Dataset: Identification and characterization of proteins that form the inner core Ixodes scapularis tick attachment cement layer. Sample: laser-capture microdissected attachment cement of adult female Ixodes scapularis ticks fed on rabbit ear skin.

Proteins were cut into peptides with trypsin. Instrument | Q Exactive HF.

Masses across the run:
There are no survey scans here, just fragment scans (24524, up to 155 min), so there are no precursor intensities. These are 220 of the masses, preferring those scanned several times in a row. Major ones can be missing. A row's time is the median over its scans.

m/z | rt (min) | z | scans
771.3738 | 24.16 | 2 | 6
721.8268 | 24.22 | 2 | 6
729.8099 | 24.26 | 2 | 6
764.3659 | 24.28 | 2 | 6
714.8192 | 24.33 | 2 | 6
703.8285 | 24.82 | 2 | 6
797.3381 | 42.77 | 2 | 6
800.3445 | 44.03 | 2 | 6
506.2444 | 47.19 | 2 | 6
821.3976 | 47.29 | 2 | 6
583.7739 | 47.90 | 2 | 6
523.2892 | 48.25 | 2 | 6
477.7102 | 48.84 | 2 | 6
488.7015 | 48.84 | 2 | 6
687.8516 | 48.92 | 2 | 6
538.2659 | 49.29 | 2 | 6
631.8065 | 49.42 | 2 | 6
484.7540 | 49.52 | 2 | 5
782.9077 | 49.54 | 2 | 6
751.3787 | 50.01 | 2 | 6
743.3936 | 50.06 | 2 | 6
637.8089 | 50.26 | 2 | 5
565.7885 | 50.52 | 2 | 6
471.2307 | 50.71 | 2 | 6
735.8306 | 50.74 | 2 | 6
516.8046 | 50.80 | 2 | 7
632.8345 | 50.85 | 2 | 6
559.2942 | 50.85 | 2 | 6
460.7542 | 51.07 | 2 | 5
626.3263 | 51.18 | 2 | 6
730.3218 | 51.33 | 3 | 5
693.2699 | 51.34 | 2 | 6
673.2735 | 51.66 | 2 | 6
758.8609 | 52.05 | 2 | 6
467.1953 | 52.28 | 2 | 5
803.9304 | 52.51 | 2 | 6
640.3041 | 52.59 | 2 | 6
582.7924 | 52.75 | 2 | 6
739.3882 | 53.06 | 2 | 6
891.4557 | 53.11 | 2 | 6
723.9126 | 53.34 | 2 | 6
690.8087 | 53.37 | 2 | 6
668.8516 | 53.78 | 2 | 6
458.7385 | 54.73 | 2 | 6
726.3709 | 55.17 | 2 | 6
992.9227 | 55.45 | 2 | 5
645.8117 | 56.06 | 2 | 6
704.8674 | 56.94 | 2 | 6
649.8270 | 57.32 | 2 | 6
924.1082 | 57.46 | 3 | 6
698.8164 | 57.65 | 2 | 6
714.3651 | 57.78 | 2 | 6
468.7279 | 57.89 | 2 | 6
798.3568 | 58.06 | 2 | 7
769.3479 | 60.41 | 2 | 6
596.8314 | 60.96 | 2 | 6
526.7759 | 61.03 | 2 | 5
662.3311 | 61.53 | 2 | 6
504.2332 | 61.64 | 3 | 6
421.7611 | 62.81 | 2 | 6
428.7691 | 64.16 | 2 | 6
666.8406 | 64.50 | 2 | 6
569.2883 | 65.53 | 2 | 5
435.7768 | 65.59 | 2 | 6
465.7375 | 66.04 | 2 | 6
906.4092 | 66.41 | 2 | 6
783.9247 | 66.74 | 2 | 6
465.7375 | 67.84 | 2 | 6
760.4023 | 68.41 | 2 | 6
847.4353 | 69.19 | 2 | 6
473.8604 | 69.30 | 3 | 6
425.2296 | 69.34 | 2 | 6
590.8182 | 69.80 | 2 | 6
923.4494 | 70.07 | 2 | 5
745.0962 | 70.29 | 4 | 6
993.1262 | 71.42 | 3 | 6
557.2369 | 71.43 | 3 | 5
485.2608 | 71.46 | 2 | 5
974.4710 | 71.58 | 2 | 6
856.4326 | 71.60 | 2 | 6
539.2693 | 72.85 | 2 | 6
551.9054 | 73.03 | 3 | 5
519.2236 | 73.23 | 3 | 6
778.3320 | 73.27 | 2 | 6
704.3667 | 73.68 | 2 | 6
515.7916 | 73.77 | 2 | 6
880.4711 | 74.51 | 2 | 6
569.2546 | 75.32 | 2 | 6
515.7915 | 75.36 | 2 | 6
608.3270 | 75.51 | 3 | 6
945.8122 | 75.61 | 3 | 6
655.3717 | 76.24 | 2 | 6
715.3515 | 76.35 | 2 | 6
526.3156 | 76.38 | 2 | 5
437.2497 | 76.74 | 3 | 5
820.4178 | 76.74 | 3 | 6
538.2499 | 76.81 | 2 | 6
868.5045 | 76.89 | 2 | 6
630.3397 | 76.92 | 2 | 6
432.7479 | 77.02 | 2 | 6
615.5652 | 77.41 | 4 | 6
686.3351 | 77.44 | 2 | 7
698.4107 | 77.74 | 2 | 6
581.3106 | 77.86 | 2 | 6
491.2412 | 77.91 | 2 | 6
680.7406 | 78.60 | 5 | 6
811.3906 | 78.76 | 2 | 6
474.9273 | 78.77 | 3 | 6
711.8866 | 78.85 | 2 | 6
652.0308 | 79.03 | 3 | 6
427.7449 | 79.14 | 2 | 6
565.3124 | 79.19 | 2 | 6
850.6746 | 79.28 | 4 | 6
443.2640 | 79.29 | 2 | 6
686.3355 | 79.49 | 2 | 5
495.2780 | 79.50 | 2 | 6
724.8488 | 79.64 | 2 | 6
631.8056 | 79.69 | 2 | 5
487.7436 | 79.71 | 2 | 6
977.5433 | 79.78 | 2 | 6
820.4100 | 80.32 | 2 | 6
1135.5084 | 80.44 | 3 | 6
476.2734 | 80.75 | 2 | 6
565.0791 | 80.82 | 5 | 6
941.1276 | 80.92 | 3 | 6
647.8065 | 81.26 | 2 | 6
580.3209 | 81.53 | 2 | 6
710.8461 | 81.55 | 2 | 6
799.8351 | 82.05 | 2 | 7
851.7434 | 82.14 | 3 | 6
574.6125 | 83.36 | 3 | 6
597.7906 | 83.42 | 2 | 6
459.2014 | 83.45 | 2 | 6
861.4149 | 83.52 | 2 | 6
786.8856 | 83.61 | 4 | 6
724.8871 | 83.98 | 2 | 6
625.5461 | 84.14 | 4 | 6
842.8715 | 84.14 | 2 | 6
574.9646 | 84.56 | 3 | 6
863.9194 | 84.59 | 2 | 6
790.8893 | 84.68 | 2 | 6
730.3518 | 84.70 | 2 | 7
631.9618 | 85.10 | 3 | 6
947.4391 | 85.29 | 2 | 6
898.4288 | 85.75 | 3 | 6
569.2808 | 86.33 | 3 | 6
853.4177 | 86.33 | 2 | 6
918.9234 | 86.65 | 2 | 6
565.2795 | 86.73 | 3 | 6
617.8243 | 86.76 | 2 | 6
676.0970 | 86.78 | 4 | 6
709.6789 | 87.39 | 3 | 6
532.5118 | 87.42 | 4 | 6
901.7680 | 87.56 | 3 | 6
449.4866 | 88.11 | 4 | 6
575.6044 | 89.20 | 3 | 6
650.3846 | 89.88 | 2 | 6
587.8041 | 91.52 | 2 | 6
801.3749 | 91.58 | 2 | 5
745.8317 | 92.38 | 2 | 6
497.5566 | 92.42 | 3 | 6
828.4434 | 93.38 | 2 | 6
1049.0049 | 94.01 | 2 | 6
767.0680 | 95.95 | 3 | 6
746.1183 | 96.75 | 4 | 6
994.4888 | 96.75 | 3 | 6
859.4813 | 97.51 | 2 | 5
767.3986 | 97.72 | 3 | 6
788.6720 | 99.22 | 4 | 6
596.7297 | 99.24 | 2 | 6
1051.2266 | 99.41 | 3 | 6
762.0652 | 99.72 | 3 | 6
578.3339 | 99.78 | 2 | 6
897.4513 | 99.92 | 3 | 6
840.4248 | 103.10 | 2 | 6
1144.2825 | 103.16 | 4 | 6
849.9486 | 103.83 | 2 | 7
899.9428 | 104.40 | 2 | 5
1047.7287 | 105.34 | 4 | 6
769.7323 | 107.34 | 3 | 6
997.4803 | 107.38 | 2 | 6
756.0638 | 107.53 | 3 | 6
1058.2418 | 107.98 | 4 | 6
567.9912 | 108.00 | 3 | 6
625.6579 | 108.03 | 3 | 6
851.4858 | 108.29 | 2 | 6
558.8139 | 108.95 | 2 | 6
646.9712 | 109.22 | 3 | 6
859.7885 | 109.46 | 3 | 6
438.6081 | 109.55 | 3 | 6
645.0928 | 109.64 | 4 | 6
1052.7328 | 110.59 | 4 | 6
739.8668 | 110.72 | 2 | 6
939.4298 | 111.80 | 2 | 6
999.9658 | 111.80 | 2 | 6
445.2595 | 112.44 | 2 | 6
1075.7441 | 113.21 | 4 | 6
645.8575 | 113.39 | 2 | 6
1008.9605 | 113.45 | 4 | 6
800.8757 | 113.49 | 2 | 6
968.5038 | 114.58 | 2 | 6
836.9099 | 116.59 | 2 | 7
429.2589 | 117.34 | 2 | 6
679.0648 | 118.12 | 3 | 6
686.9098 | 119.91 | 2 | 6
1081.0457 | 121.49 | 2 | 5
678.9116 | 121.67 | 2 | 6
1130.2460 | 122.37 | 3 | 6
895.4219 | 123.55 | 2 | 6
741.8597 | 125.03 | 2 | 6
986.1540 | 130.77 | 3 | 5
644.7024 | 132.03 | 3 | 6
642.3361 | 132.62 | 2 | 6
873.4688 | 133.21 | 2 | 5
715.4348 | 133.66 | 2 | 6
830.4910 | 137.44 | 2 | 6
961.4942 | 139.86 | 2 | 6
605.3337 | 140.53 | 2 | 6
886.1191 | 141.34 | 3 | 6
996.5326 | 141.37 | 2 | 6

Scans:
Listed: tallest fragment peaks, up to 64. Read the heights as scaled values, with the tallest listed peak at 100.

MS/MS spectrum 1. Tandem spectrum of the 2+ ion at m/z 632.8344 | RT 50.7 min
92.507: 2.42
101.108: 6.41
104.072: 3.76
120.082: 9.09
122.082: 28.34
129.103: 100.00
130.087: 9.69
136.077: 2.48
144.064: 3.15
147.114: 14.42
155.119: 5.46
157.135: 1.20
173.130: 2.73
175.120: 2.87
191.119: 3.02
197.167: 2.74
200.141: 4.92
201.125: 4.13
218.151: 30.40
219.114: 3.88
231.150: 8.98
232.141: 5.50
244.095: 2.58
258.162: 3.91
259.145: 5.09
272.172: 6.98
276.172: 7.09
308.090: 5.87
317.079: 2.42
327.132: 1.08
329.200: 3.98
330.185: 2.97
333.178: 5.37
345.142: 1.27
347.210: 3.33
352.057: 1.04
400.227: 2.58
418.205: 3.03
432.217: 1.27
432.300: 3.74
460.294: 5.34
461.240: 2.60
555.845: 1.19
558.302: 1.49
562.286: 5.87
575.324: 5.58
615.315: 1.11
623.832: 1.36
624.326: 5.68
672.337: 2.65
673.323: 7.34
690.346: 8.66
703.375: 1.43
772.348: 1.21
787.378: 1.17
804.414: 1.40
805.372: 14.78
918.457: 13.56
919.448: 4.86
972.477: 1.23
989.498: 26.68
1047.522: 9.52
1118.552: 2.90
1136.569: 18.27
Best hit: KFALDQTQDAK
Probability correct: 75%
Alternative assignments: another sequence or form 25%
Marked peaks:
147.114 y1+ +K
218.151 y2+ +A
333.178 y3+ +D
461.240 y4+ +Q
562.286 y5+ +T
690.346 y6+ +Q
805.372 y7+ +D
918.457 y8+ +L
989.498 y9+ +A
1136.569 y10+ +F
276.172 b2+ +KF
347.210 b3+ +A
460.294 b4+ +L
575.324 b5+ +D
703.375 b6+ +Q
1047.522 b9+ +TQD
1118.552 b10+ +A
129.103 y1-H2O+
130.087 y1-NH3+
200.141 y2-H2O+
201.125 y2-NH3+
672.337 y6-H2O+
673.323 y6-NH3+
972.477 y9-NH3+
258.162 b2-H2O+
259.145 b2-NH3+
329.200 b3-H2O+
330.185 b3-NH3+
101.108 a1+
432.300 a4+
623.832 precursor-H2O++
624.326 precursor-NH3++
191.119 int. FA-CO
219.114 int. FA
244.095 int. DQ
327.132 int. DQT-H2O
345.142 int. DQT
120.082 imm F

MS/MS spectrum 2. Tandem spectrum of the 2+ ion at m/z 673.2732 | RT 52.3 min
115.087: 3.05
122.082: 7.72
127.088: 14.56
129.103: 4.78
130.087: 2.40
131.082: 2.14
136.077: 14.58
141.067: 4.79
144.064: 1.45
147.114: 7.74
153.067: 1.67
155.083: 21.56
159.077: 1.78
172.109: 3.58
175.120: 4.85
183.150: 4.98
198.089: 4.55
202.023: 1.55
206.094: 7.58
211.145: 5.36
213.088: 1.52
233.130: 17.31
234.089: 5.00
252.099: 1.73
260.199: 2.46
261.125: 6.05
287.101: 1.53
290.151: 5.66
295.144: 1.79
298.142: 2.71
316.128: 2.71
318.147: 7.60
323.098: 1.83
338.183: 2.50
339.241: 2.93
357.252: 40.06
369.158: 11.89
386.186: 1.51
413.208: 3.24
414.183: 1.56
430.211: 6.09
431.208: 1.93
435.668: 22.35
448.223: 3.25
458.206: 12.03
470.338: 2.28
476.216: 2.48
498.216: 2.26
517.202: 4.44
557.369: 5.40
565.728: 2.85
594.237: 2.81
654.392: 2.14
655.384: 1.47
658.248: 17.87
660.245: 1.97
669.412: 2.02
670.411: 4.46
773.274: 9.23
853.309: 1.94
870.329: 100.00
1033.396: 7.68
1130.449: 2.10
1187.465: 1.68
Best hit: GTGPYPDC(+57.02)C(+57.02)YR
Probability correct: 99%
Alternative assignments: none
Protein: Secreted salivary gland peptide, putative (8030572, B7PS56)
Marked peaks:
175.120 y1+ +R
338.183 y2+ +Y
498.216 y3+ +C(+57.02)
658.248 y4+ +C(+57.02)
773.274 y5+ +D
870.329 y6+ +P
435.668 y6++
1033.396 y7+ +Y
517.202 y7++
1130.449 y8+ +P
565.728 y8++
1187.465 y9+ +G
594.237 y9++
159.077 b2+ +GT
476.216 b5+ +GPY
853.309 y6-NH3+
141.067 b2-H2O+
198.089 b3-H2O+
295.144 b4-H2O+
458.206 b5-H2O+
131.082 a2+
448.223 a5+
127.088 int. GP-CO
155.083 int. GP
213.088 int. PD
233.130 int. PY-CO
261.125 int. PY
318.147 int. GPY
136.077 imm Y

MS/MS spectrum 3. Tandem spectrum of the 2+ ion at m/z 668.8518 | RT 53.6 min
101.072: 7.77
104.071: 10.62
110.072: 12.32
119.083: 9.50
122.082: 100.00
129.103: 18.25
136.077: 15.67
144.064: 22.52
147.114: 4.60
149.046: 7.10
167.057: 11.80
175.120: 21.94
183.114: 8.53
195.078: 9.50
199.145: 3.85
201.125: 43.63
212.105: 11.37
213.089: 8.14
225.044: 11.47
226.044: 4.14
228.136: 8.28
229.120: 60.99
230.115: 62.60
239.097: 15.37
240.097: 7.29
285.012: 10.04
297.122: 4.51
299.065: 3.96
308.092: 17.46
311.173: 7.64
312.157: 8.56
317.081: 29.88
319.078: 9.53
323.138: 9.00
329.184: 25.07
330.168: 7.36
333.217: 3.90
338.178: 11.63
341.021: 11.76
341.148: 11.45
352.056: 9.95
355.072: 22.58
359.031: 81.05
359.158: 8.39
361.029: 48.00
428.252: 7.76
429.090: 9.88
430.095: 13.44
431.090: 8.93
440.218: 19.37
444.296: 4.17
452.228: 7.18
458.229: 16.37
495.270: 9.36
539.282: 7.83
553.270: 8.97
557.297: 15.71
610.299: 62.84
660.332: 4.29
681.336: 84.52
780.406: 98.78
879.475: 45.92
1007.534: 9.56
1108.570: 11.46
Best hit: VETQVVAGTNYR
Probability correct: 99%
Alternative assignments: none
Protein: Salivary cystatin-L (IscW_ISCW018603, B7PKZ2) (or a close relative)
Marked peaks:
175.120 y1+ +R
452.228 y3+ +NY
610.299 y5+ +GT
681.336 y6+ +A
780.406 y7+ +V
879.475 y8+ +V
1007.534 y9+ +Q
229.120 b2+ +VE
330.168 b3+ +T
458.229 b4+ +Q
557.297 b5+ +V
495.270 y9-H2O++
312.157 b3-H2O+
440.218 b4-H2O+
539.282 b5-H2O+
201.125 a2+
660.332 precursor-NH3++
199.145 int. VV
212.105 int. TQ-H2O
228.136 int. QV
230.115 int. TQ
311.173 int. TQV-H2O
329.184 int. TQV
341.148 int. ETQ-H2O
359.158 int. ETQ
428.252 int. TQVV
101.072 imm Q
136.077 imm Y

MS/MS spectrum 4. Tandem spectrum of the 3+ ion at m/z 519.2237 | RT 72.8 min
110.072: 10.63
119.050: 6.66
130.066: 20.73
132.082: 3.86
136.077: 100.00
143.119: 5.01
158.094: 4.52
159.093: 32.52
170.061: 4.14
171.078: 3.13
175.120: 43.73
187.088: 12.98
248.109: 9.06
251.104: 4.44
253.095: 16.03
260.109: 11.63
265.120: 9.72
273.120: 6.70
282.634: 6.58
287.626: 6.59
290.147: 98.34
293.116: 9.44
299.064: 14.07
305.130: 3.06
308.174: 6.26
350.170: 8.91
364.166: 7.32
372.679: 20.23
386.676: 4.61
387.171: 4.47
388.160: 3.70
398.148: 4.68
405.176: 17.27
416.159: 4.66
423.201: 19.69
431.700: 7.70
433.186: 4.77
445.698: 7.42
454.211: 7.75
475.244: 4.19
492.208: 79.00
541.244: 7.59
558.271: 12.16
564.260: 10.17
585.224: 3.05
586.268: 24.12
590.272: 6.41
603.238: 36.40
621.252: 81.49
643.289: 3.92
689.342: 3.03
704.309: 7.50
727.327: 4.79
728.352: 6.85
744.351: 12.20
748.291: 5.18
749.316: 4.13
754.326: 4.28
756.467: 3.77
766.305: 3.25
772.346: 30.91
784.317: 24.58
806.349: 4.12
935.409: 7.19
Best hit: GLHDYWYESDDR
Probability correct: 99%
Alternative assignments: none
Protein: Putative vitellogenin-2 (A0A4D5RG15)
Marked peaks:
175.120 y1+ +R
290.147 y2+ +D
405.176 y3+ +D
492.208 y4+ +S
621.252 y5+ +E
784.317 y6+ +Y
308.174 b3+ +GLH
423.201 b4+ +D
586.268 b5+ +Y
772.346 b6+ +W
386.676 b6++
935.409 b7+ +Y
158.094 y1-NH3+
273.120 y2-NH3+
603.238 y5-H2O+
766.305 y6-H2O+
143.119 a2+
558.271 a5+
744.351 a6+
253.095 int. HD
265.120 int. YE-CO
293.116 int. YE
416.159 int. HDY
110.072 imm H
136.077 imm Y
159.093 imm W

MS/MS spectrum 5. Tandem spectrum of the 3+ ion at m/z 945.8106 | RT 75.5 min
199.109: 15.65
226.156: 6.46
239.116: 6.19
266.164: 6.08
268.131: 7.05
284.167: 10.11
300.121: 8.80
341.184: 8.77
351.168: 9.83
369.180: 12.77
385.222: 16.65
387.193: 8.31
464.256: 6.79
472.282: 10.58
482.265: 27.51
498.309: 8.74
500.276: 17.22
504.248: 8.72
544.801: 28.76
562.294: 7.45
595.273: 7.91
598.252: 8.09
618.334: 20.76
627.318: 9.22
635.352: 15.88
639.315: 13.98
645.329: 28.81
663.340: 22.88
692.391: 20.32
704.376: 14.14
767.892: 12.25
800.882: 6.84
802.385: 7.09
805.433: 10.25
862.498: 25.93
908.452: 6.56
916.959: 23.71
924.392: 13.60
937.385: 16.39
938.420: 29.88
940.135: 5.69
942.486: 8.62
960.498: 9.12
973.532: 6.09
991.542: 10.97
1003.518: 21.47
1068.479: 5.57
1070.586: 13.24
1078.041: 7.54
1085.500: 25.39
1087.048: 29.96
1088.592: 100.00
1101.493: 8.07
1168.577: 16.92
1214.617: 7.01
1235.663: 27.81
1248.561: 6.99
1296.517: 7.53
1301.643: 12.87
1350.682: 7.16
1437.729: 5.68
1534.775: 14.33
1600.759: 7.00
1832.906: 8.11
Best hit: TPTSLYPKDPNSPSDFPEGLGHITHK
Probability correct: 99%
Alternative assignments: none
Protein: Lysosomal acid phosphatase, putative (8028036, B7PCV9)
Marked peaks:
385.222 y3+ +THK
498.309 y4+ +I
692.391 y6+ +GH
862.498 y8+ +GL
991.542 y9+ +E
1088.592 y10+ +P
544.801 y10++
1235.663 y11+ +F
618.334 y11++
1350.682 y12+ +D
1437.729 y13+ +S
1534.775 y14+ +P
767.892 y14++
1832.906 y17+ +PNS
916.959 y17++
1087.048 y20++ +PKD
1168.577 y21++ +Y
199.109 b2+ +TP
387.193 b4+ +TS
500.276 b5+ +L
663.340 b6+ +Y
1003.518 b9+ +PKD
1214.617 b11+ +PN
1301.643 b12+ +S
1600.759 b15+ +PSD
800.882 b15++
266.164 y2-H2O+
973.532 y9-H2O+
1070.586 y10-H2O+
908.452 y17-NH3++
1078.041 y20-H2O++
369.180 b4-H2O+
482.265 b5-H2O+
645.329 b6-H2O+
472.282 a5+
940.135 precursor-NH3+++
226.156 int. PK
239.116 int. TH
300.121 int. PSD
341.184 int. PKD
504.248 int. YPKD
562.294 int. PTSLY
598.252 int. PNSPSD
639.315 int. PKDPNS

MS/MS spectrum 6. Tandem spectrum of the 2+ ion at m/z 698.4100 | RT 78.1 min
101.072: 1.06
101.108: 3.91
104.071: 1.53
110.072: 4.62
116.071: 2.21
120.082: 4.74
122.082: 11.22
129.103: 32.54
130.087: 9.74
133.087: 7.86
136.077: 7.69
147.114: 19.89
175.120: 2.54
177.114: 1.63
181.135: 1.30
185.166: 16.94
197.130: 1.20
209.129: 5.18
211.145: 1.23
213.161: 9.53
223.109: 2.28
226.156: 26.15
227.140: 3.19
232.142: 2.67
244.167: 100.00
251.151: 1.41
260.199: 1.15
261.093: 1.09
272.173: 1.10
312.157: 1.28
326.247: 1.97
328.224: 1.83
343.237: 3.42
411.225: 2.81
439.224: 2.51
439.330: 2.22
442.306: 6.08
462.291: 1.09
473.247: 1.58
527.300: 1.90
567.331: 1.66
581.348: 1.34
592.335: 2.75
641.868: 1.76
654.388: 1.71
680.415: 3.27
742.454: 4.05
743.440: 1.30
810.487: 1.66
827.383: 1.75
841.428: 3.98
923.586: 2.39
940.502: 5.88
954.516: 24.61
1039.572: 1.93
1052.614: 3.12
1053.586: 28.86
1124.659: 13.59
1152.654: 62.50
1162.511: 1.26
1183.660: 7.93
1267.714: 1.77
Best hit: IVMELRPDVVPK
Probability correct: 99%
Alternative assignments: none
Protein: Peptidyl-prolyl cis-trans isomerase (8034110, B7Q0J9)
Marked peaks:
147.114 y1+ +K
244.167 y2+ +P
343.237 y3+ +V
442.306 y4+ +V
654.388 y6+ +PD
810.487 y7+ +R
462.291 y8++ +L
1052.614 y9+ +E
1183.660 y10+ +M
592.335 y10++
641.868 y11++ +V
213.161 b2+ +IV
473.247 b4+ +ME
954.516 b8+
1053.586 b9+ +V
527.300 b9++
1152.654 b10+ +V
129.103 y1-H2O+
130.087 y1-NH3+
226.156 y2-H2O+
227.140 y2-NH3+
185.166 a2+
1124.659 a10+
197.130 int. VP
261.093 int. ME
312.157 int. PDV
411.225 int. PDVV
101.108 imm K

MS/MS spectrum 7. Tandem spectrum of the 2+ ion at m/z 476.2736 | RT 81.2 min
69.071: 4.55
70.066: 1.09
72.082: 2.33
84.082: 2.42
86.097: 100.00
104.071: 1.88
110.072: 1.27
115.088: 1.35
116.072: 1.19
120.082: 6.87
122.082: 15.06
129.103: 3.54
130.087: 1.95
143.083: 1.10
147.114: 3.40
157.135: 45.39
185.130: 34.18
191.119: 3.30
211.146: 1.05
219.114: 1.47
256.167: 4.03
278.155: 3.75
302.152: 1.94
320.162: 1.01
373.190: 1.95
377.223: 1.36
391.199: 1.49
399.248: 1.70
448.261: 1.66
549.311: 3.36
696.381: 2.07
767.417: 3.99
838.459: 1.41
Best hit: IAAFTAVMK
Probability correct: 99%
Alternative assignments: none
Protein: Hemelipoglycoprotein, putative (IscW_ISCW021709, B7Q406)
Marked peaks:
147.114 y1+ +K
278.155 y2+ +M
377.223 y3+ +V
448.261 y4+ +A
549.311 y5+ +T
696.381 y6+ +F
767.417 y7+ +A
838.459 y8+ +A
185.130 b2+ +IA
256.167 b3+ +A
129.103 y1-H2O+
130.087 y1-NH3+
157.135 a2+
115.088 int. AA-CO
143.083 int. AA
191.119 int. AF-CO
219.114 int. AF
302.152 int. AFT-H2O
320.162 int. AFT
391.199 int. AAFT
72.082 imm V
84.082 imm K-NH3
86.097 imm L/I
120.082 imm F

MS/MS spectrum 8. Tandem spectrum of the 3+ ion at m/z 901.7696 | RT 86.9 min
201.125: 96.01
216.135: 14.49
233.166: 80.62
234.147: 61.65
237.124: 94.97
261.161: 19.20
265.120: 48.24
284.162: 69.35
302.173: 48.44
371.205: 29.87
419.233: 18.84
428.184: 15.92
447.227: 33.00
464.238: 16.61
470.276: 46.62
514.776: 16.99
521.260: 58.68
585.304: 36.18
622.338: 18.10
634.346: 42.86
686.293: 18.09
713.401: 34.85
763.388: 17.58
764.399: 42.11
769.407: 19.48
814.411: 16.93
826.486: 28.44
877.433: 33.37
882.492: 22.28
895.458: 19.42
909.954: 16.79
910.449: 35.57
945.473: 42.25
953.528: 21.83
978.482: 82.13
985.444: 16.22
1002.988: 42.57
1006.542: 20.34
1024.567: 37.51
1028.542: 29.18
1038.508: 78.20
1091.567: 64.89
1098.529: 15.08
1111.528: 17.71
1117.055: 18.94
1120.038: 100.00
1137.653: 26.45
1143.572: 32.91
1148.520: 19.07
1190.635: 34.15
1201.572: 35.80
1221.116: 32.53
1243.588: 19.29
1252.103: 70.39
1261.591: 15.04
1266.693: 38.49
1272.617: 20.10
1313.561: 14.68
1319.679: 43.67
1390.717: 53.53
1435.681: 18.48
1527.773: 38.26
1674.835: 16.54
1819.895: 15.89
Best hit: TVTYYADASGFHAEVITNELGTESK
Probability correct: 99%
Alternative assignments: none
Protein: Cuticular protein, putative (IscW_ISCW008454, B7PRE4)
Marked peaks:
234.147 y2+ +SK
464.238 y4+ +TE
521.260 y5+ +G
634.346 y6+ +L
763.388 y7+ +E
877.433 y8+ +N
978.482 y9+ +T
1091.567 y10+ +I
1190.635 y11+ +V
1319.679 y12+ +E
1390.717 y13+ +A
1527.773 y14+ +H
764.399 y14++
1674.835 y15+ +F
909.954 y17++ +SG
945.473 y18++ +A
1002.988 y19++ +D
1038.508 y20++ +A
1120.038 y21++ +Y
1201.572 y22++ +Y
1252.103 y23++ +T
201.125 b2+ +TV
302.173 b3+ +T
216.135 y2-H2O+
1243.588 y23-NH3++
284.162 b3-H2O+
447.227 b4-H2O+
1111.528 b21-H2O++
237.124 int. TY-CO
265.120 int. TY
428.184 int. TYY
910.449 y17++ isotope
Probable second peptide in the scan: FISGLNHLAALEYEDSDIKDVHSK (3+), giving b2+ 261.161, y3+ 371.205, y4+ 470.276, y5+ 585.304, y6+ 713.401, b7+ 769.407, y7+ 826.486, b8+ 882.492, b9+ 953.528, b10+ 1024.567, y9+ 1028.542, b11+ 1137.653, y10+ 1143.572, b12+ 1266.693, y11+ 1272.617, y12+ 1435.681, y16+ 1819.895

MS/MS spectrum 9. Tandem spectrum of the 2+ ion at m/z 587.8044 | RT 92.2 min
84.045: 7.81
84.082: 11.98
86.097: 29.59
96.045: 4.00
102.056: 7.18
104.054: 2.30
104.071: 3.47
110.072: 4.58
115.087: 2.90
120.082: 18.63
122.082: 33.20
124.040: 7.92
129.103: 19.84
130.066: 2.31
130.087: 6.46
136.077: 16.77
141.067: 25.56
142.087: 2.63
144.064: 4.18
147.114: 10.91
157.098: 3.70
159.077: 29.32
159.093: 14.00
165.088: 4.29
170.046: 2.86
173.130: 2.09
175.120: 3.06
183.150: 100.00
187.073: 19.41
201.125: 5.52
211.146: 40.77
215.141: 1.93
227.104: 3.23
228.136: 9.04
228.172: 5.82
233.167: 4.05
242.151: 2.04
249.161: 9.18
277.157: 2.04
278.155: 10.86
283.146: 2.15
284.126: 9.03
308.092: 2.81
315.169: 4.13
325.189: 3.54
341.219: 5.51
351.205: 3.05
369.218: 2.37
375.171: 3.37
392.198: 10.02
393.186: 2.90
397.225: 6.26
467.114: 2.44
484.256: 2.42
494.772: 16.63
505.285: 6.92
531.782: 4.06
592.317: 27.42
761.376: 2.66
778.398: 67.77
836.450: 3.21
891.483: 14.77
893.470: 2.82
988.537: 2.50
Best hit: GEPLWSINMK
Probability correct: 99%
Alternative assignments: none
Protein: Putative vitellogenin-1 (A0A4D5RGV6)
Marked peaks:
147.114 y1+ +K
278.155 y2+ +M
392.198 y3+ +N
505.285 y4+ +I
592.317 y5+ +S
778.398 y6+ +W
891.483 y7+ +L
988.537 y8+ +P
494.772 y8++
187.073 b2+ +GE
284.126 b3+ +P
129.103 y1-H2O+
130.087 y1-NH3+
375.171 y3-NH3+
761.376 y6-NH3+
159.077 a2+
173.130 int. SI-CO
183.150 int. PL-CO
201.125 int. SI
211.146 int. PL
227.104 int. EP
228.136 int. IN
315.169 int. SIN
397.225 int. PLW
484.256 int. PLWS
84.045 imm E-H2O
84.082 imm K-NH3
86.097 imm L/I
102.056 imm E
104.054 imm M
159.093 imm W

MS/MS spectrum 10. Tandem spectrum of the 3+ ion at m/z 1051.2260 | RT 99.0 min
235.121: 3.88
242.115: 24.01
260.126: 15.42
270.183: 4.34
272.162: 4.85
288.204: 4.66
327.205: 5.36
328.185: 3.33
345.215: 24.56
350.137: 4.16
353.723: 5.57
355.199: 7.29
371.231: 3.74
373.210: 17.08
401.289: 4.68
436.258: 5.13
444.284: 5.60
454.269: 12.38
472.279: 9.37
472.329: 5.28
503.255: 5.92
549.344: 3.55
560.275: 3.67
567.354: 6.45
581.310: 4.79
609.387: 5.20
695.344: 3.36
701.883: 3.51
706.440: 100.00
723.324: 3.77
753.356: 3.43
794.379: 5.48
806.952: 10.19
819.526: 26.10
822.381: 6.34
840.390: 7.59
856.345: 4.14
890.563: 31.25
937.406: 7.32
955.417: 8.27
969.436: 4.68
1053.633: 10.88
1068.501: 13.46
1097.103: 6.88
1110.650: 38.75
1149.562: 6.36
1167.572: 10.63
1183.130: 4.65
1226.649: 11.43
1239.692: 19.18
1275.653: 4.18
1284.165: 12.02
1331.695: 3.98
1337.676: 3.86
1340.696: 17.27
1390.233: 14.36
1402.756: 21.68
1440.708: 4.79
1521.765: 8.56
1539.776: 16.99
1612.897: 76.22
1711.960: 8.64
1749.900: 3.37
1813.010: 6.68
Best hit: TTGIVLDSGDGVSHTVPIYEGYALPHAILR
Probability correct: 99%
Alternative assignments: none
Protein: Putative actin (A0A4D5RY70)
Marked peaks:
288.204 y2+ +LR
401.289 y3+ +I
472.329 y4+ +A
609.387 y5+ +H
706.440 y6+ +P
353.723 y6++
819.526 y7+ +L
890.563 y8+ +A
1053.633 y9+ +Y
1110.650 y10+ +G
1239.692 y11+ +E
1402.756 y12+ +Y
701.883 y12++
1612.897 y14+ +PI
806.952 y14++
1711.960 y15+ +V
1813.010 y16+ +T
1097.103 y20++
1183.130 y22++ +GD
1226.649 y23++ +S
1284.165 y24++ +D
1340.696 y25++ +L
1390.233 y26++ +V
260.126 b3+ +TTG
373.210 b4+ +I
472.279 b5+ +V
1440.708 b15+
1539.776 b16+ +V
1749.900 b18+ +PI
1275.653 y24-NH3++
1331.695 y25-H2O++
242.115 b3-H2O+
355.199 b4-H2O+
454.269 b5-H2O+
567.354 b6-H2O+
1521.765 b16-H2O+
345.215 a4+
444.284 a5+
235.121 int. PH
270.183 int. GIV
272.162 int. TGI
350.137 int. YEG
371.231 int. TGIV
503.255 int. PIYE
560.275 int. PIYEG

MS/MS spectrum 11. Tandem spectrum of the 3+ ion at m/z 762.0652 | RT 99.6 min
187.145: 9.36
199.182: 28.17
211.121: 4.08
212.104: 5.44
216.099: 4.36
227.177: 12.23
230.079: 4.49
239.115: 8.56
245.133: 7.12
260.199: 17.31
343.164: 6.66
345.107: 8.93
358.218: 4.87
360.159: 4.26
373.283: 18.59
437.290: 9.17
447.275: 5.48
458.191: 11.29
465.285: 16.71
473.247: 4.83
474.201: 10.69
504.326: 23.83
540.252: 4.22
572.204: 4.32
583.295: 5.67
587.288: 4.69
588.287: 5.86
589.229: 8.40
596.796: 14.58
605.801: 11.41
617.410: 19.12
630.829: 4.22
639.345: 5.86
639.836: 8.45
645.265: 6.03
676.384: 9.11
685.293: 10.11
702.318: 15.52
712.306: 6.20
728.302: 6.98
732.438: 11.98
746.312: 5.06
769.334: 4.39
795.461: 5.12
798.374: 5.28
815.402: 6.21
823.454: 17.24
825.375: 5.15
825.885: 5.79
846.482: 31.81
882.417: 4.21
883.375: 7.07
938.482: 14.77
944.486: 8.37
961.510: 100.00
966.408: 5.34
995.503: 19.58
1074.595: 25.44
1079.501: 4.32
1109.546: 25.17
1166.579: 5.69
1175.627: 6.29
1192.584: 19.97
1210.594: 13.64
Best hit: IITHPNFN(+0.98)GNTLDNDIMLIK
Probability correct: 99%
Alternative assignments: none
Protein: Trypsin (P00761, Sus scrofa), a common contaminant
Marked peaks:
260.199 y2+ +IK
373.283 y3+ +L
187.145 y3++
504.326 y4+ +M
617.410 y5+ +I
732.438 y6+ +D
846.482 y7+ +N
961.510 y8+ +D
1074.595 y9+ +L
227.177 b2+ +II
465.285 b4+ +TH
676.384 b6+ +PN
823.454 b7+ +F
938.482 b8+ +N(+0.98)
995.503 b9+ +G
1109.546 b10+ +N
1210.594 b11+ +T
605.801 b11++
944.486 y8-NH3+
447.275 b4-H2O+
1192.584 b11-H2O+
596.796 b11-H2O++
825.885 b15-NH3++
882.417 b16-NH3++
199.182 a2+
437.290 a4+
795.461 a7+
211.121 int. TH-CO
212.104 int. PN
216.099 int. NT
230.079 int. DN
239.115 int. TH
245.133 int. IM
343.164 int. LDN
345.107 int. DND
358.218 int. IML
360.159 int. DIM
458.191 int. LDND
473.247 int. DIML
474.201 int. PNFN(+0.98)
645.265 int. PNFN(+0.98)GN

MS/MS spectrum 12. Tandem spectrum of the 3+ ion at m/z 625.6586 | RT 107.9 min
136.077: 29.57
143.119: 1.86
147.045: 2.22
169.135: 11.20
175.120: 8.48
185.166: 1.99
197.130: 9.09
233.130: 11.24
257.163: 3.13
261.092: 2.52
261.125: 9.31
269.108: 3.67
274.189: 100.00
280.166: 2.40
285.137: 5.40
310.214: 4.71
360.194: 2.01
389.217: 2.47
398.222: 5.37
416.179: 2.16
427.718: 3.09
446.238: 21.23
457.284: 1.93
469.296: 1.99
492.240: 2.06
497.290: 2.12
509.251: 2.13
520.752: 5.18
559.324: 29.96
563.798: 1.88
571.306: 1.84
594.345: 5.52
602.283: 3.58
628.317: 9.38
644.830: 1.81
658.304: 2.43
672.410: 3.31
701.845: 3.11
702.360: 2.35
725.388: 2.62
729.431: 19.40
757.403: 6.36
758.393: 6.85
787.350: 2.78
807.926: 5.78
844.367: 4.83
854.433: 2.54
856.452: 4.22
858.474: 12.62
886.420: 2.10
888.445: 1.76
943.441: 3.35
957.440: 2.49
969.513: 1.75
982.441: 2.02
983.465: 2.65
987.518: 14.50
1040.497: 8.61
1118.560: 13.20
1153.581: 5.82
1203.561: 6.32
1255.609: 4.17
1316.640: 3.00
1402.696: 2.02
Best hit: YPVLFHMEEGIIGDVR
Probability correct: 99%
Alternative assignments: none
Protein: Vitellogenin domain-containing protein (IscW_ISCW004526, B7PH02)
Marked peaks:
175.120 y1+ +R
274.189 y2+ +V
389.217 y3+ +D
446.238 y4+ +G
559.324 y5+ +I
280.166 y5++
672.410 y6+ +I
729.431 y7+ +G
858.474 y8+ +E
987.518 y9+ +E
1118.560 y10+ +M
1255.609 y11+ +H
628.317 y11++
1402.696 y12+ +F
701.845 y12++
758.393 y13++ +L
807.926 y14++ +V
856.452 y15++ +P
571.306 y15+++
261.125 b2+ +YP
360.194 b3+ +V
757.403 b6+ +LFH
888.445 b7+ +M
509.251 b8++ +E
1203.561 b10+ +EG
602.283 b10++
1316.640 b11+ +I
257.163 y2-NH3+
969.513 y9-H2O+
233.130 a2+
169.135 int. PV-CO
197.130 int. PV
261.092 int. ME
269.108 int. HM
285.137 int. FH
310.214 int. PVL
398.222 int. LFH
416.179 int. FHM
457.284 int. PVLF
497.290 int. VLFH
594.345 int. PVLFH
725.388 int. PVLFHM
136.077 imm Y

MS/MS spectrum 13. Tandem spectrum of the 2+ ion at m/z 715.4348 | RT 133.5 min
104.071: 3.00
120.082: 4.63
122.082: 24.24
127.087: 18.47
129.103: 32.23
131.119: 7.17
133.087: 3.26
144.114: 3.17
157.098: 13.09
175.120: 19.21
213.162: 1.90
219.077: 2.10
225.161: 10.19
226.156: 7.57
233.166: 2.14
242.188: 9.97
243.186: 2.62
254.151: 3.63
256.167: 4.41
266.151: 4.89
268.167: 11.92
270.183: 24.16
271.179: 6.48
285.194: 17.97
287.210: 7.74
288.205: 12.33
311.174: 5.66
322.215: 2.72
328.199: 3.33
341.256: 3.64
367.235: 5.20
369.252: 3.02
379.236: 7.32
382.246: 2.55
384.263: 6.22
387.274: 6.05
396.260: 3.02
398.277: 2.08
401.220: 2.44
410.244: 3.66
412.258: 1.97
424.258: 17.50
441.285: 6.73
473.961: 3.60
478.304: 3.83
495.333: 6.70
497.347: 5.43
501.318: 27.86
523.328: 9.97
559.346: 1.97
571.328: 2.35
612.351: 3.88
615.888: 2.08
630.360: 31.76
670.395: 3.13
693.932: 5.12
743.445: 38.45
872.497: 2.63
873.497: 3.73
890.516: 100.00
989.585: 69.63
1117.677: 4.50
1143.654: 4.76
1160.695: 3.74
Best hit: GVLK(+43.01)VFLENVIR
Probability correct: 90%
Alternative assignments: none
Protein: Histone H4 (8030709, Q4PM69)
Marked peaks:
175.120 y1+ +R
288.205 y2+ +I
387.274 y3+ +V
501.318 y4+ +N
630.360 y5+ +E
743.445 y6+ +L
890.516 y7+ +F
989.585 y8+ +V
1160.695 y9+ +K(+43.01)
157.098 b2+ +GV
270.183 b3+ +L
441.285 b4+ +K(+43.01)
271.179 y2-NH3+
612.351 y5-H2O+
872.497 y7-H2O+
1143.654 y9-NH3+
424.258 b4-NH3+
523.328 b5-NH3+
670.395 b6-NH3+
129.103 a2+
242.188 a3+
213.162 int. VL
285.194 int. LK(+43.01)
384.263 int. VLK(+43.01)
120.082 imm F

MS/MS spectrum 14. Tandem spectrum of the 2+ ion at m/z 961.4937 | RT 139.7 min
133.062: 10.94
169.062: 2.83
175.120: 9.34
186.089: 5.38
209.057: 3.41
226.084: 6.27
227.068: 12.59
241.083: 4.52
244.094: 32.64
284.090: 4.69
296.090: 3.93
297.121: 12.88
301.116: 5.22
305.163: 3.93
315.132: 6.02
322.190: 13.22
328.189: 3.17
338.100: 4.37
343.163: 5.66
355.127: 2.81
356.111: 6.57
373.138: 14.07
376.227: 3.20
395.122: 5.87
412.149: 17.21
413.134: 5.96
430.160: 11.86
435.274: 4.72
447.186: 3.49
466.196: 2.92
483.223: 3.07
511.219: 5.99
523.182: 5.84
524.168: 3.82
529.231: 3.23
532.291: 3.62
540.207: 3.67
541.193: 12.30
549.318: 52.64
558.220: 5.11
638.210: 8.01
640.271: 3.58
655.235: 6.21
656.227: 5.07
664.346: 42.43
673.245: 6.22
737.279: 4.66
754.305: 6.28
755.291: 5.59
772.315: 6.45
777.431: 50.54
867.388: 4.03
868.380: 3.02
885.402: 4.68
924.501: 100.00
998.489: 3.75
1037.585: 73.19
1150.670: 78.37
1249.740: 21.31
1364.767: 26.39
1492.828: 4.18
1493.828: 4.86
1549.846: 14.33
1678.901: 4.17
Best hit: DQEGQDVLLFIDNIFR
Probability correct: 95%
Alternative assignments: none
Protein: ATP synthase subunit beta (IscW_ISCW012509, B7QE46)
Marked peaks:
175.120 y1+ +R
322.190 y2+ +F
435.274 y3+ +I
549.318 y4+ +N
664.346 y5+ +D
777.431 y6+ +I
924.501 y7+ +F
1037.585 y8+ +L
1150.670 y9+ +L
1249.740 y10+ +V
1364.767 y11+ +D
1492.828 y12+ +Q
1549.846 y13+ +G
1678.901 y14+ +E
244.094 b2+ +DQ
373.138 b3+ +E
430.160 b4+ +G
558.220 b5+ +Q
673.245 b6+ +D
772.315 b7+ +V
885.402 b8+ +L
998.489 b9+ +L
305.163 y2-NH3+
532.291 y4-NH3+
226.084 b2-H2O+
227.068 b2-NH3+
355.127 b3-H2O+
356.111 b3-NH3+
412.149 b4-H2O+
413.134 b4-NH3+
540.207 b5-H2O+
541.193 b5-NH3+
655.235 b6-H2O+
754.305 b7-H2O+
755.291 b7-NH3+
867.388 b8-H2O+
868.380 b8-NH3+
186.089 int. GQ
297.121 int. QEG-H2O
301.116 int. GQD
315.132 int. QEG
328.189 int. DVL
343.163 int. QDV
1493.828 y12+ isotope

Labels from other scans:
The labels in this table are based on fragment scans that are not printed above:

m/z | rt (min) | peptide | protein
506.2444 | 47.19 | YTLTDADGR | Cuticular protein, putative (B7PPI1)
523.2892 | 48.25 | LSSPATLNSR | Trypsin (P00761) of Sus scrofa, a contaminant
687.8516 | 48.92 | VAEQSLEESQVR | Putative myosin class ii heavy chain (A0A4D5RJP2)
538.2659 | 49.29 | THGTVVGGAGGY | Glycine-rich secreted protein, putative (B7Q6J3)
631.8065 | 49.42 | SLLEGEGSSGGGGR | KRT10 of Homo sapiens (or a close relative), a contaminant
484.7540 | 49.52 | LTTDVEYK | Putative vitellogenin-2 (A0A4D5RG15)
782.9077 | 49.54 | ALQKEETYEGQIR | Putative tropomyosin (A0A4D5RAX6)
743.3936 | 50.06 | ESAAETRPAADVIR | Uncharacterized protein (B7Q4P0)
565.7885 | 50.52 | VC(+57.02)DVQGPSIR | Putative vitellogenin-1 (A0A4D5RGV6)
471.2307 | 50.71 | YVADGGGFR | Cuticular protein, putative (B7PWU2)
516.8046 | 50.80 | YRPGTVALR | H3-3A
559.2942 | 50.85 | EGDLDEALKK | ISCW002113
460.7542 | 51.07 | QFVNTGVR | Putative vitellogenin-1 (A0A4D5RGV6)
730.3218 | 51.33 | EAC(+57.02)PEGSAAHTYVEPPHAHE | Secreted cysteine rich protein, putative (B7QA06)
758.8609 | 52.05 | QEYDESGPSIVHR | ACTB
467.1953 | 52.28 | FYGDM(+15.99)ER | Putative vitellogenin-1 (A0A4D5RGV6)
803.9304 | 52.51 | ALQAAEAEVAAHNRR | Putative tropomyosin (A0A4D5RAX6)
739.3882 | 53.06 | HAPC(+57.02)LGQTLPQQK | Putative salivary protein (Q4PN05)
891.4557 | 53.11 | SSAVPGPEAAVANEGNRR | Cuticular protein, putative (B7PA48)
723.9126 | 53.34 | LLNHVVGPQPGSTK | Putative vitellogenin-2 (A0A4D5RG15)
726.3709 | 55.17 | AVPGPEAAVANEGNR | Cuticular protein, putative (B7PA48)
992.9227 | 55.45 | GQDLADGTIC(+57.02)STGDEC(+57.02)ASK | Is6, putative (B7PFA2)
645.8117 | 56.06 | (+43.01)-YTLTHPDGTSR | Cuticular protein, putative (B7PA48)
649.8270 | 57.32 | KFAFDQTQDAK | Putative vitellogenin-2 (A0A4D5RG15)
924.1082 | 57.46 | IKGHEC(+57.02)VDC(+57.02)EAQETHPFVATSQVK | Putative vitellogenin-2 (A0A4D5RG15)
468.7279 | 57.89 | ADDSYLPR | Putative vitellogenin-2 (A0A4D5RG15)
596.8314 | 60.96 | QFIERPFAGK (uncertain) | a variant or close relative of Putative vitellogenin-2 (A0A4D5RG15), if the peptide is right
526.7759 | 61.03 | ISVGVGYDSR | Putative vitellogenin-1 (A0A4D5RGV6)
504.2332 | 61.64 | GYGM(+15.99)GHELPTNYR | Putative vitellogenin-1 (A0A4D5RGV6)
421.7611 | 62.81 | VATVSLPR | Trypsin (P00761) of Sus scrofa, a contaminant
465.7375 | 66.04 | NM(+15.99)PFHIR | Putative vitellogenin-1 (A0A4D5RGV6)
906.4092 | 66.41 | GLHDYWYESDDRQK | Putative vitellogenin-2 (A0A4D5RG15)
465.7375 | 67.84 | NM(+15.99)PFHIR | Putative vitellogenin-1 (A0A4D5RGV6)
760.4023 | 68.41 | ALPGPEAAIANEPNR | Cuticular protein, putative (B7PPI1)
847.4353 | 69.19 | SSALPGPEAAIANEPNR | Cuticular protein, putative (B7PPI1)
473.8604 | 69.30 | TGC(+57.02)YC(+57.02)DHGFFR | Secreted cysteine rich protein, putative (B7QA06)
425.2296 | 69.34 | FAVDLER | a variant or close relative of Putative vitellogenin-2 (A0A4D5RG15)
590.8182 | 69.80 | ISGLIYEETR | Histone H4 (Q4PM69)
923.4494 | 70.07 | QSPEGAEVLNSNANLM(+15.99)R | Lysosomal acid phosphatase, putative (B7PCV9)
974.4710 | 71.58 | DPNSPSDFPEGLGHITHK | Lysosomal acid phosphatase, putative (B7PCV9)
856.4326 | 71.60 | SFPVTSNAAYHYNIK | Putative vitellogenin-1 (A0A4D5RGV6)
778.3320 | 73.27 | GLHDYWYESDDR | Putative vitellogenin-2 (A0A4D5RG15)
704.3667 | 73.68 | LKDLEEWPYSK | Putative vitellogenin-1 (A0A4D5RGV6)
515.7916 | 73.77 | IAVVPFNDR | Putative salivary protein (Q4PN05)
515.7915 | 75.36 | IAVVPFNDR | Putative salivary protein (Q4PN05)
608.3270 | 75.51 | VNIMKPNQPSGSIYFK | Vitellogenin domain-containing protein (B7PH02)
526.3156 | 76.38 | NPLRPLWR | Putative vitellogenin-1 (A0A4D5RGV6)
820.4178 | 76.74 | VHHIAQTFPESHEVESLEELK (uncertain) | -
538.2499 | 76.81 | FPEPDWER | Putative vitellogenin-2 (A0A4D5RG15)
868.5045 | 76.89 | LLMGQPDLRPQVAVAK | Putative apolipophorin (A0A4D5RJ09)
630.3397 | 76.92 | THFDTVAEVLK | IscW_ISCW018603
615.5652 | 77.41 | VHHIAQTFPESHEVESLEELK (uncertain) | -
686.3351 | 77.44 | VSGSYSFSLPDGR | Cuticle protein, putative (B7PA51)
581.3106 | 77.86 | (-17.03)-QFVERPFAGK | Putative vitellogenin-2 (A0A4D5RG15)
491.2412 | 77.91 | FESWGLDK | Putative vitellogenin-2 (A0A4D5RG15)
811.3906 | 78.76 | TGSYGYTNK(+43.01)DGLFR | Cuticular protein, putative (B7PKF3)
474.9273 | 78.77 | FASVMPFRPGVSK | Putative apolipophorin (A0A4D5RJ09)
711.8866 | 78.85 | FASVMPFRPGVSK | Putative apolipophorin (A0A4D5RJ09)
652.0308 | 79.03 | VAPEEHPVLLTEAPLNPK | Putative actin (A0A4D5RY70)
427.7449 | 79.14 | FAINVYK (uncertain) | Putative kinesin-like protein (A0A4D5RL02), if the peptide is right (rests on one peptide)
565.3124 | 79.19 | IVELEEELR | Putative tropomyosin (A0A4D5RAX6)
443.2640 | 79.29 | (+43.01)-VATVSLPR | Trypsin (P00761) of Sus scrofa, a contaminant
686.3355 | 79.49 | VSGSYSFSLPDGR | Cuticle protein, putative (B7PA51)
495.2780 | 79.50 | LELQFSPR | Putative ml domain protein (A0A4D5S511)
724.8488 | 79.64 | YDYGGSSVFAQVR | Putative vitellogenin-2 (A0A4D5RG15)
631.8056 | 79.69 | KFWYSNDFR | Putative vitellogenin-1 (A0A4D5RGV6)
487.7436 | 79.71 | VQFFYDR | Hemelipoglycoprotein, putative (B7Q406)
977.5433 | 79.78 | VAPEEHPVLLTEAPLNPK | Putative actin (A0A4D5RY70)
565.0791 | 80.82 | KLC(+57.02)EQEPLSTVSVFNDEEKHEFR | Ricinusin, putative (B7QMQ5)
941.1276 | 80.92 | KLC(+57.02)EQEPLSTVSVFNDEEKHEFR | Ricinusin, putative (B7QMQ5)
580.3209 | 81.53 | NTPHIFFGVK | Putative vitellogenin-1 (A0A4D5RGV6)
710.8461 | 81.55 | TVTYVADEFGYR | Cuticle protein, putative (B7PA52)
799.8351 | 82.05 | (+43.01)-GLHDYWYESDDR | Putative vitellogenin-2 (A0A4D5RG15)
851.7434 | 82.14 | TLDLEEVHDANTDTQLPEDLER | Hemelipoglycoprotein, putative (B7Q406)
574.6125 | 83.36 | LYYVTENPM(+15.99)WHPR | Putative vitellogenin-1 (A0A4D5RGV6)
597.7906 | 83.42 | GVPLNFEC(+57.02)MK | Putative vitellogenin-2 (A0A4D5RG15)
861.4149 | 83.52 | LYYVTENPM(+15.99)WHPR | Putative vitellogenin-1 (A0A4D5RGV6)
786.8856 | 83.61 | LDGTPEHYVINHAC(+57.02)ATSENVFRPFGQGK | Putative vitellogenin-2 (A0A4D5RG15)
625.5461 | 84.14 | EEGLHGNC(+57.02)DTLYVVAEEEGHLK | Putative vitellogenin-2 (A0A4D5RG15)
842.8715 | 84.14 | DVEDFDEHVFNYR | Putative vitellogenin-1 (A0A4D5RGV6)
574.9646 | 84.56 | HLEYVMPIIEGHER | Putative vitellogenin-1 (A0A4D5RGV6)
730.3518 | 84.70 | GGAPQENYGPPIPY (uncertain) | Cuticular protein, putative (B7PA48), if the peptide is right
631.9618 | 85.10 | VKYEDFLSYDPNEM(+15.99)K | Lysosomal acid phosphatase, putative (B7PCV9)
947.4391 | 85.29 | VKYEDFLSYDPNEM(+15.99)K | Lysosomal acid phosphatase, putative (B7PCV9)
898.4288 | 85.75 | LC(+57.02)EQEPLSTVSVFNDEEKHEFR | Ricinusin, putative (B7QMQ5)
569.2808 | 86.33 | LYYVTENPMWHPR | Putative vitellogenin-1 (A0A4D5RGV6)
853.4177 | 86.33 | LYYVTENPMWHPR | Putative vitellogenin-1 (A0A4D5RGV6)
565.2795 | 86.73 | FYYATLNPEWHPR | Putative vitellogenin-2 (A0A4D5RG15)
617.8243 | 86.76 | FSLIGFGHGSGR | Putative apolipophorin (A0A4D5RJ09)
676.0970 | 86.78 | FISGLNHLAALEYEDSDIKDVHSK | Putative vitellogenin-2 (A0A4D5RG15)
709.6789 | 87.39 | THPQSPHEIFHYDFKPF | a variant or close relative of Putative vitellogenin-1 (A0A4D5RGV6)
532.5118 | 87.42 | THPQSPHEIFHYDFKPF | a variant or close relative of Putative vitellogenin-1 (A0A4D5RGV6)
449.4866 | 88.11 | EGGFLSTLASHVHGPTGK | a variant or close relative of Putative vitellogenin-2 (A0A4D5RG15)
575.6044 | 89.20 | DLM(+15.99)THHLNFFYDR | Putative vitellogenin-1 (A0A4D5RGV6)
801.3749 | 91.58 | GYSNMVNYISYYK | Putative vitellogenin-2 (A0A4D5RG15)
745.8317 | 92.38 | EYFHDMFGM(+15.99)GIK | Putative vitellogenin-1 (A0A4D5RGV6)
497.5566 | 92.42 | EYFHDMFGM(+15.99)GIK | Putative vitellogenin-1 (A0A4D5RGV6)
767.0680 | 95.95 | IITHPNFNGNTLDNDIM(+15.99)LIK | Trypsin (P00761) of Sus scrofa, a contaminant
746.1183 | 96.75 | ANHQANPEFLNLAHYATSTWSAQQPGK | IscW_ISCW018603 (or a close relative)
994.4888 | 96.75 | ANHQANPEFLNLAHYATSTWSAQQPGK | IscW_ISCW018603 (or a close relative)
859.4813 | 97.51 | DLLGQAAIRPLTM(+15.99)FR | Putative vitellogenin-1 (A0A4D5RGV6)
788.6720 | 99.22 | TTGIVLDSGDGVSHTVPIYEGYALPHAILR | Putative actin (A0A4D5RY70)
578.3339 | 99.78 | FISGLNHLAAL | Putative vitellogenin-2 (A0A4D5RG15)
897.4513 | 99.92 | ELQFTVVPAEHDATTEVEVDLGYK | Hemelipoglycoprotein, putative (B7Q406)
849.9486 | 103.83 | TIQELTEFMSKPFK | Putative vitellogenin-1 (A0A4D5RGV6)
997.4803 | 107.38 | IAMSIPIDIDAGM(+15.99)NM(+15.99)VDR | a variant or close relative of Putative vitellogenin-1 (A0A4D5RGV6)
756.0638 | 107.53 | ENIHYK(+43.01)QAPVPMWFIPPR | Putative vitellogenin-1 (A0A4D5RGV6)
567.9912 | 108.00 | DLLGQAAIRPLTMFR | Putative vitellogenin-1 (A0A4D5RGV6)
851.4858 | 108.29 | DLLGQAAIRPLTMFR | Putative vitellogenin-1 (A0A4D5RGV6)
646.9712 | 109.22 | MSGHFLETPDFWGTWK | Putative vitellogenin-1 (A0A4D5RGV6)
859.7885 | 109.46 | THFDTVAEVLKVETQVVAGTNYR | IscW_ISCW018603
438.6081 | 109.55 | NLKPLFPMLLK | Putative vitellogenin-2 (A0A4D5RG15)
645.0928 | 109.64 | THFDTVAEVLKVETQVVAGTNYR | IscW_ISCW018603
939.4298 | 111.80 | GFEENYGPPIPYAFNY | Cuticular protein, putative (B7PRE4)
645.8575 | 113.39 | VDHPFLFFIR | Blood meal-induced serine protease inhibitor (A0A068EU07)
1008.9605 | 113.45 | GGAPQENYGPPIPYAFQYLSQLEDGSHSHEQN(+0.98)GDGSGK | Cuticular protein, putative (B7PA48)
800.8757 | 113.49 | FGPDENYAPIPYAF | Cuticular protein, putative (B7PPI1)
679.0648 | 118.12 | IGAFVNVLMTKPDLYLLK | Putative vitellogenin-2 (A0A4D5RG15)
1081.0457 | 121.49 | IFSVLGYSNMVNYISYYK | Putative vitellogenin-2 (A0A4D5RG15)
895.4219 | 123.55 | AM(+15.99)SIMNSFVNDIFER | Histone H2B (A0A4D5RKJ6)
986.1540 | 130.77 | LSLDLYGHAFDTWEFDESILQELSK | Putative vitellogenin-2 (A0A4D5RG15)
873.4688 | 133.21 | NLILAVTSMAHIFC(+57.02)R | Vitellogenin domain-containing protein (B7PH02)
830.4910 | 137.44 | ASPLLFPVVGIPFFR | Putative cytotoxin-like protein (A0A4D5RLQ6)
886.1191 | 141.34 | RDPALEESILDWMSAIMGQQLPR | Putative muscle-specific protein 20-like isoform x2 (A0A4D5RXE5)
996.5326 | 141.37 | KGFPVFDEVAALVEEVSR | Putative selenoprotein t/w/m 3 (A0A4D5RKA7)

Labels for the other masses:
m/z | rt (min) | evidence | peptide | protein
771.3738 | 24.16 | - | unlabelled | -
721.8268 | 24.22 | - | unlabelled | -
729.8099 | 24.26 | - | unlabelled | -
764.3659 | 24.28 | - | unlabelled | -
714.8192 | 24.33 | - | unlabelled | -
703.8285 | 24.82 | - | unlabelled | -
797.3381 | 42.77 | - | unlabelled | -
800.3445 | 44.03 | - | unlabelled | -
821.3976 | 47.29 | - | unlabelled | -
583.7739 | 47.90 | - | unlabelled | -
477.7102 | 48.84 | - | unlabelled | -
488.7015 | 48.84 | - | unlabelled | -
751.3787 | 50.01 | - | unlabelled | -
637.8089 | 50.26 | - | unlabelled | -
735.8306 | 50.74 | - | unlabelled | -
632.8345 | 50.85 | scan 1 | KFALDQTQDAK (uncertain) | -
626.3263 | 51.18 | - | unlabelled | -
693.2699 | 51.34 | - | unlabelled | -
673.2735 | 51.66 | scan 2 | GTGPYPDC(+57.02)C(+57.02)YR | Secreted salivary gland peptide, putative (B7PS56)
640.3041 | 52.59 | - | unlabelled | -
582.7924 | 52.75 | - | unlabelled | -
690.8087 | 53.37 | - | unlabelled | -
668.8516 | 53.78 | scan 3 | VETQVVAGTNYR | IscW_ISCW018603 (or a close relative)
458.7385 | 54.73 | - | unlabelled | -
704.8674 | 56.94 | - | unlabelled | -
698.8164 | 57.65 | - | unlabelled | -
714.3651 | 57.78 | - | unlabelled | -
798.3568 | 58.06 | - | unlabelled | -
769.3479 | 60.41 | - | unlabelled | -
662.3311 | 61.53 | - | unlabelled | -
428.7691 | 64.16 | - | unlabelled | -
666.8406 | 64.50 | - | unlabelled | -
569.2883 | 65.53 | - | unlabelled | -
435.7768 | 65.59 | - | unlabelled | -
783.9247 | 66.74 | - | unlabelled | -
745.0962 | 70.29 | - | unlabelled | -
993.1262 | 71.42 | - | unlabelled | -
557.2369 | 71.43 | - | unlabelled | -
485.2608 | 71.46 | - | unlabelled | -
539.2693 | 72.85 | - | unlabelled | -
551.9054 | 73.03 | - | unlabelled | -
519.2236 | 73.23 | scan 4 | GLHDYWYESDDR | Putative vitellogenin-2 (A0A4D5RG15)
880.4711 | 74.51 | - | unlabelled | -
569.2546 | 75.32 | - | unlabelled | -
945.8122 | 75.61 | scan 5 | TPTSLYPKDPNSPSDFPEGLGHITHK | Lysosomal acid phosphatase, putative (B7PCV9)
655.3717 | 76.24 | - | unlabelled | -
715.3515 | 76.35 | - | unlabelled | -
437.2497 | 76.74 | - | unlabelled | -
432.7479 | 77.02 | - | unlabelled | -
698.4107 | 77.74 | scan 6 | IVMELRPDVVPK | Peptidyl-prolyl cis-trans isomerase (B7Q0J9)
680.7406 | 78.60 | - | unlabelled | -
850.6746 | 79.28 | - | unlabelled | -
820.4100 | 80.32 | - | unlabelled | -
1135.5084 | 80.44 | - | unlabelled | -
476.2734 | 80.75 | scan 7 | IAAFTAVMK | Hemelipoglycoprotein, putative (B7Q406)
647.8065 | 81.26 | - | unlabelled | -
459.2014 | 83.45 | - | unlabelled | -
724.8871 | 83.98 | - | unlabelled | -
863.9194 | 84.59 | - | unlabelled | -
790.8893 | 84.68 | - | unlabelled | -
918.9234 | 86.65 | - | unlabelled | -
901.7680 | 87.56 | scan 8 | TVTYYADASGFHAEVITNELGTESK | Cuticular protein, putative (B7PRE4)
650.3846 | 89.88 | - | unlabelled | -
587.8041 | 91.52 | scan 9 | GEPLWSINMK | Putative vitellogenin-1 (A0A4D5RGV6)
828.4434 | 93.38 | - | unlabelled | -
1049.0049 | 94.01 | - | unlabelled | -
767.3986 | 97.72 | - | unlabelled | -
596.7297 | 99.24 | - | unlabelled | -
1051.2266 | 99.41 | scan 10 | TTGIVLDSGDGVSHTVPIYEGYALPHAILR | Putative actin (A0A4D5RY70)
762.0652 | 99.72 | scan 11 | IITHPNFN(+0.98)GNTLDNDIMLIK | Trypsin (P00761) of Sus scrofa, a contaminant
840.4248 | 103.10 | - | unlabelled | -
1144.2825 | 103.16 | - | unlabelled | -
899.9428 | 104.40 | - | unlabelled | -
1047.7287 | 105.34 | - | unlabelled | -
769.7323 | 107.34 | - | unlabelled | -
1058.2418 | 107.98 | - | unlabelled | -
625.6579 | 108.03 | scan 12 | YPVLFHMEEGIIGDVR | Vitellogenin domain-containing protein (B7PH02)
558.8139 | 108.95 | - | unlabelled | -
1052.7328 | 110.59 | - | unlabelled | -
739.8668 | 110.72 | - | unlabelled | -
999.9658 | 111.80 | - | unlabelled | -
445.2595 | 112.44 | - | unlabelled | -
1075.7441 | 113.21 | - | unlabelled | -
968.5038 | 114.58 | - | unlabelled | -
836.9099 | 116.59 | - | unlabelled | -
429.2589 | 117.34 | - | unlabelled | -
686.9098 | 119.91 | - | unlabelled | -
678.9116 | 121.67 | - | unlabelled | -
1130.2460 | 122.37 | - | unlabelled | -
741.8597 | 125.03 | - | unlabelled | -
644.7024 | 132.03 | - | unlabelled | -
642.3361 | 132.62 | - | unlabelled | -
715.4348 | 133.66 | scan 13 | GVLK(+43.01)VFLENVIR | Histone H4 (Q4PM69)
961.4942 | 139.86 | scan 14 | DQEGQDVLLFIDNIFR | ATP synthase subunit beta (B7QE46)
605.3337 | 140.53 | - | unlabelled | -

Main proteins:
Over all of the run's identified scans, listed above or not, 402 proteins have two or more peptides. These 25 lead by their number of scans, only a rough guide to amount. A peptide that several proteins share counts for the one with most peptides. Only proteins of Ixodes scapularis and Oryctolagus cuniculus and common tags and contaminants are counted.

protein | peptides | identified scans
Putative vitellogenin-1 (A0A4D5RGV6) | 138 | 1438
Putative vitellogenin-2 (A0A4D5RG15) | 234 | 1381
Hemelipoglycoprotein, putative (IscW_ISCW021709, B7Q406) | 68 | 276
Lysosomal acid phosphatase, putative (8028036, B7PCV9) | 33 | 237
Cuticular protein, putative (IscW_ISCW017291, B7PA49) | 13 | 202
Putative salivary protein (8037993, Q4PN05) | 29 | 182
Vitellogenin domain-containing protein (IscW_ISCW004526, B7PH02) | 40 | 157
Putative apolipophorin (A0A4D5RJ09) | 32 | 157
Actin, cytoplasmic 1 (ACTB, P29751, Oryctolagus cuniculus) | 26 | 155
Ricinusin, putative (IscW_ISCW023901, B7QMQ5) | 17 | 149
Cuticular protein, putative (IscW_ISCW024407, B7PPI1) | 27 | 145
Salivary cystatin-L (IscW_ISCW018603, B7PKZ2) | 22 | 136
Putative tropomyosin (A0A4D5RAX6) | 31 | 135
Cuticular protein, putative (8026846, B7PA48) | 23 | 125
Histone H2A (A0A4D5RWU4) | 23 | 106
Putative myosin alkali light chain protein (A0A4D5RFL1) | 17 | 105
Putative myosin class ii heavy chain (A0A4D5RJP2) | 35 | 96
Tubulin beta chain (8026892, B7PA95) | 28 | 91
Trypsin (P00761, Sus scrofa), a common contaminant | 9 | 91
Putative myosin class i heavy chain (A0A4D5S0C3) | 47 | 88
Hemelipoglycoprotein, putative (IscW_ISCW012424, B7QGE3) | 30 | 87
Cuticular protein, putative (IscW_ISCW008454, B7PRE4) | 20 | 86
ATP synthase subunit beta (IscW_ISCW012509, B7QE46) | 25 | 84
Putative serine proteinase inhibitor (A0A4D5S348) | 28 | 79
Keratin, type II cytoskeletal 1 (KRT1, P04264, Homo sapiens), a common contaminant | 31 | 77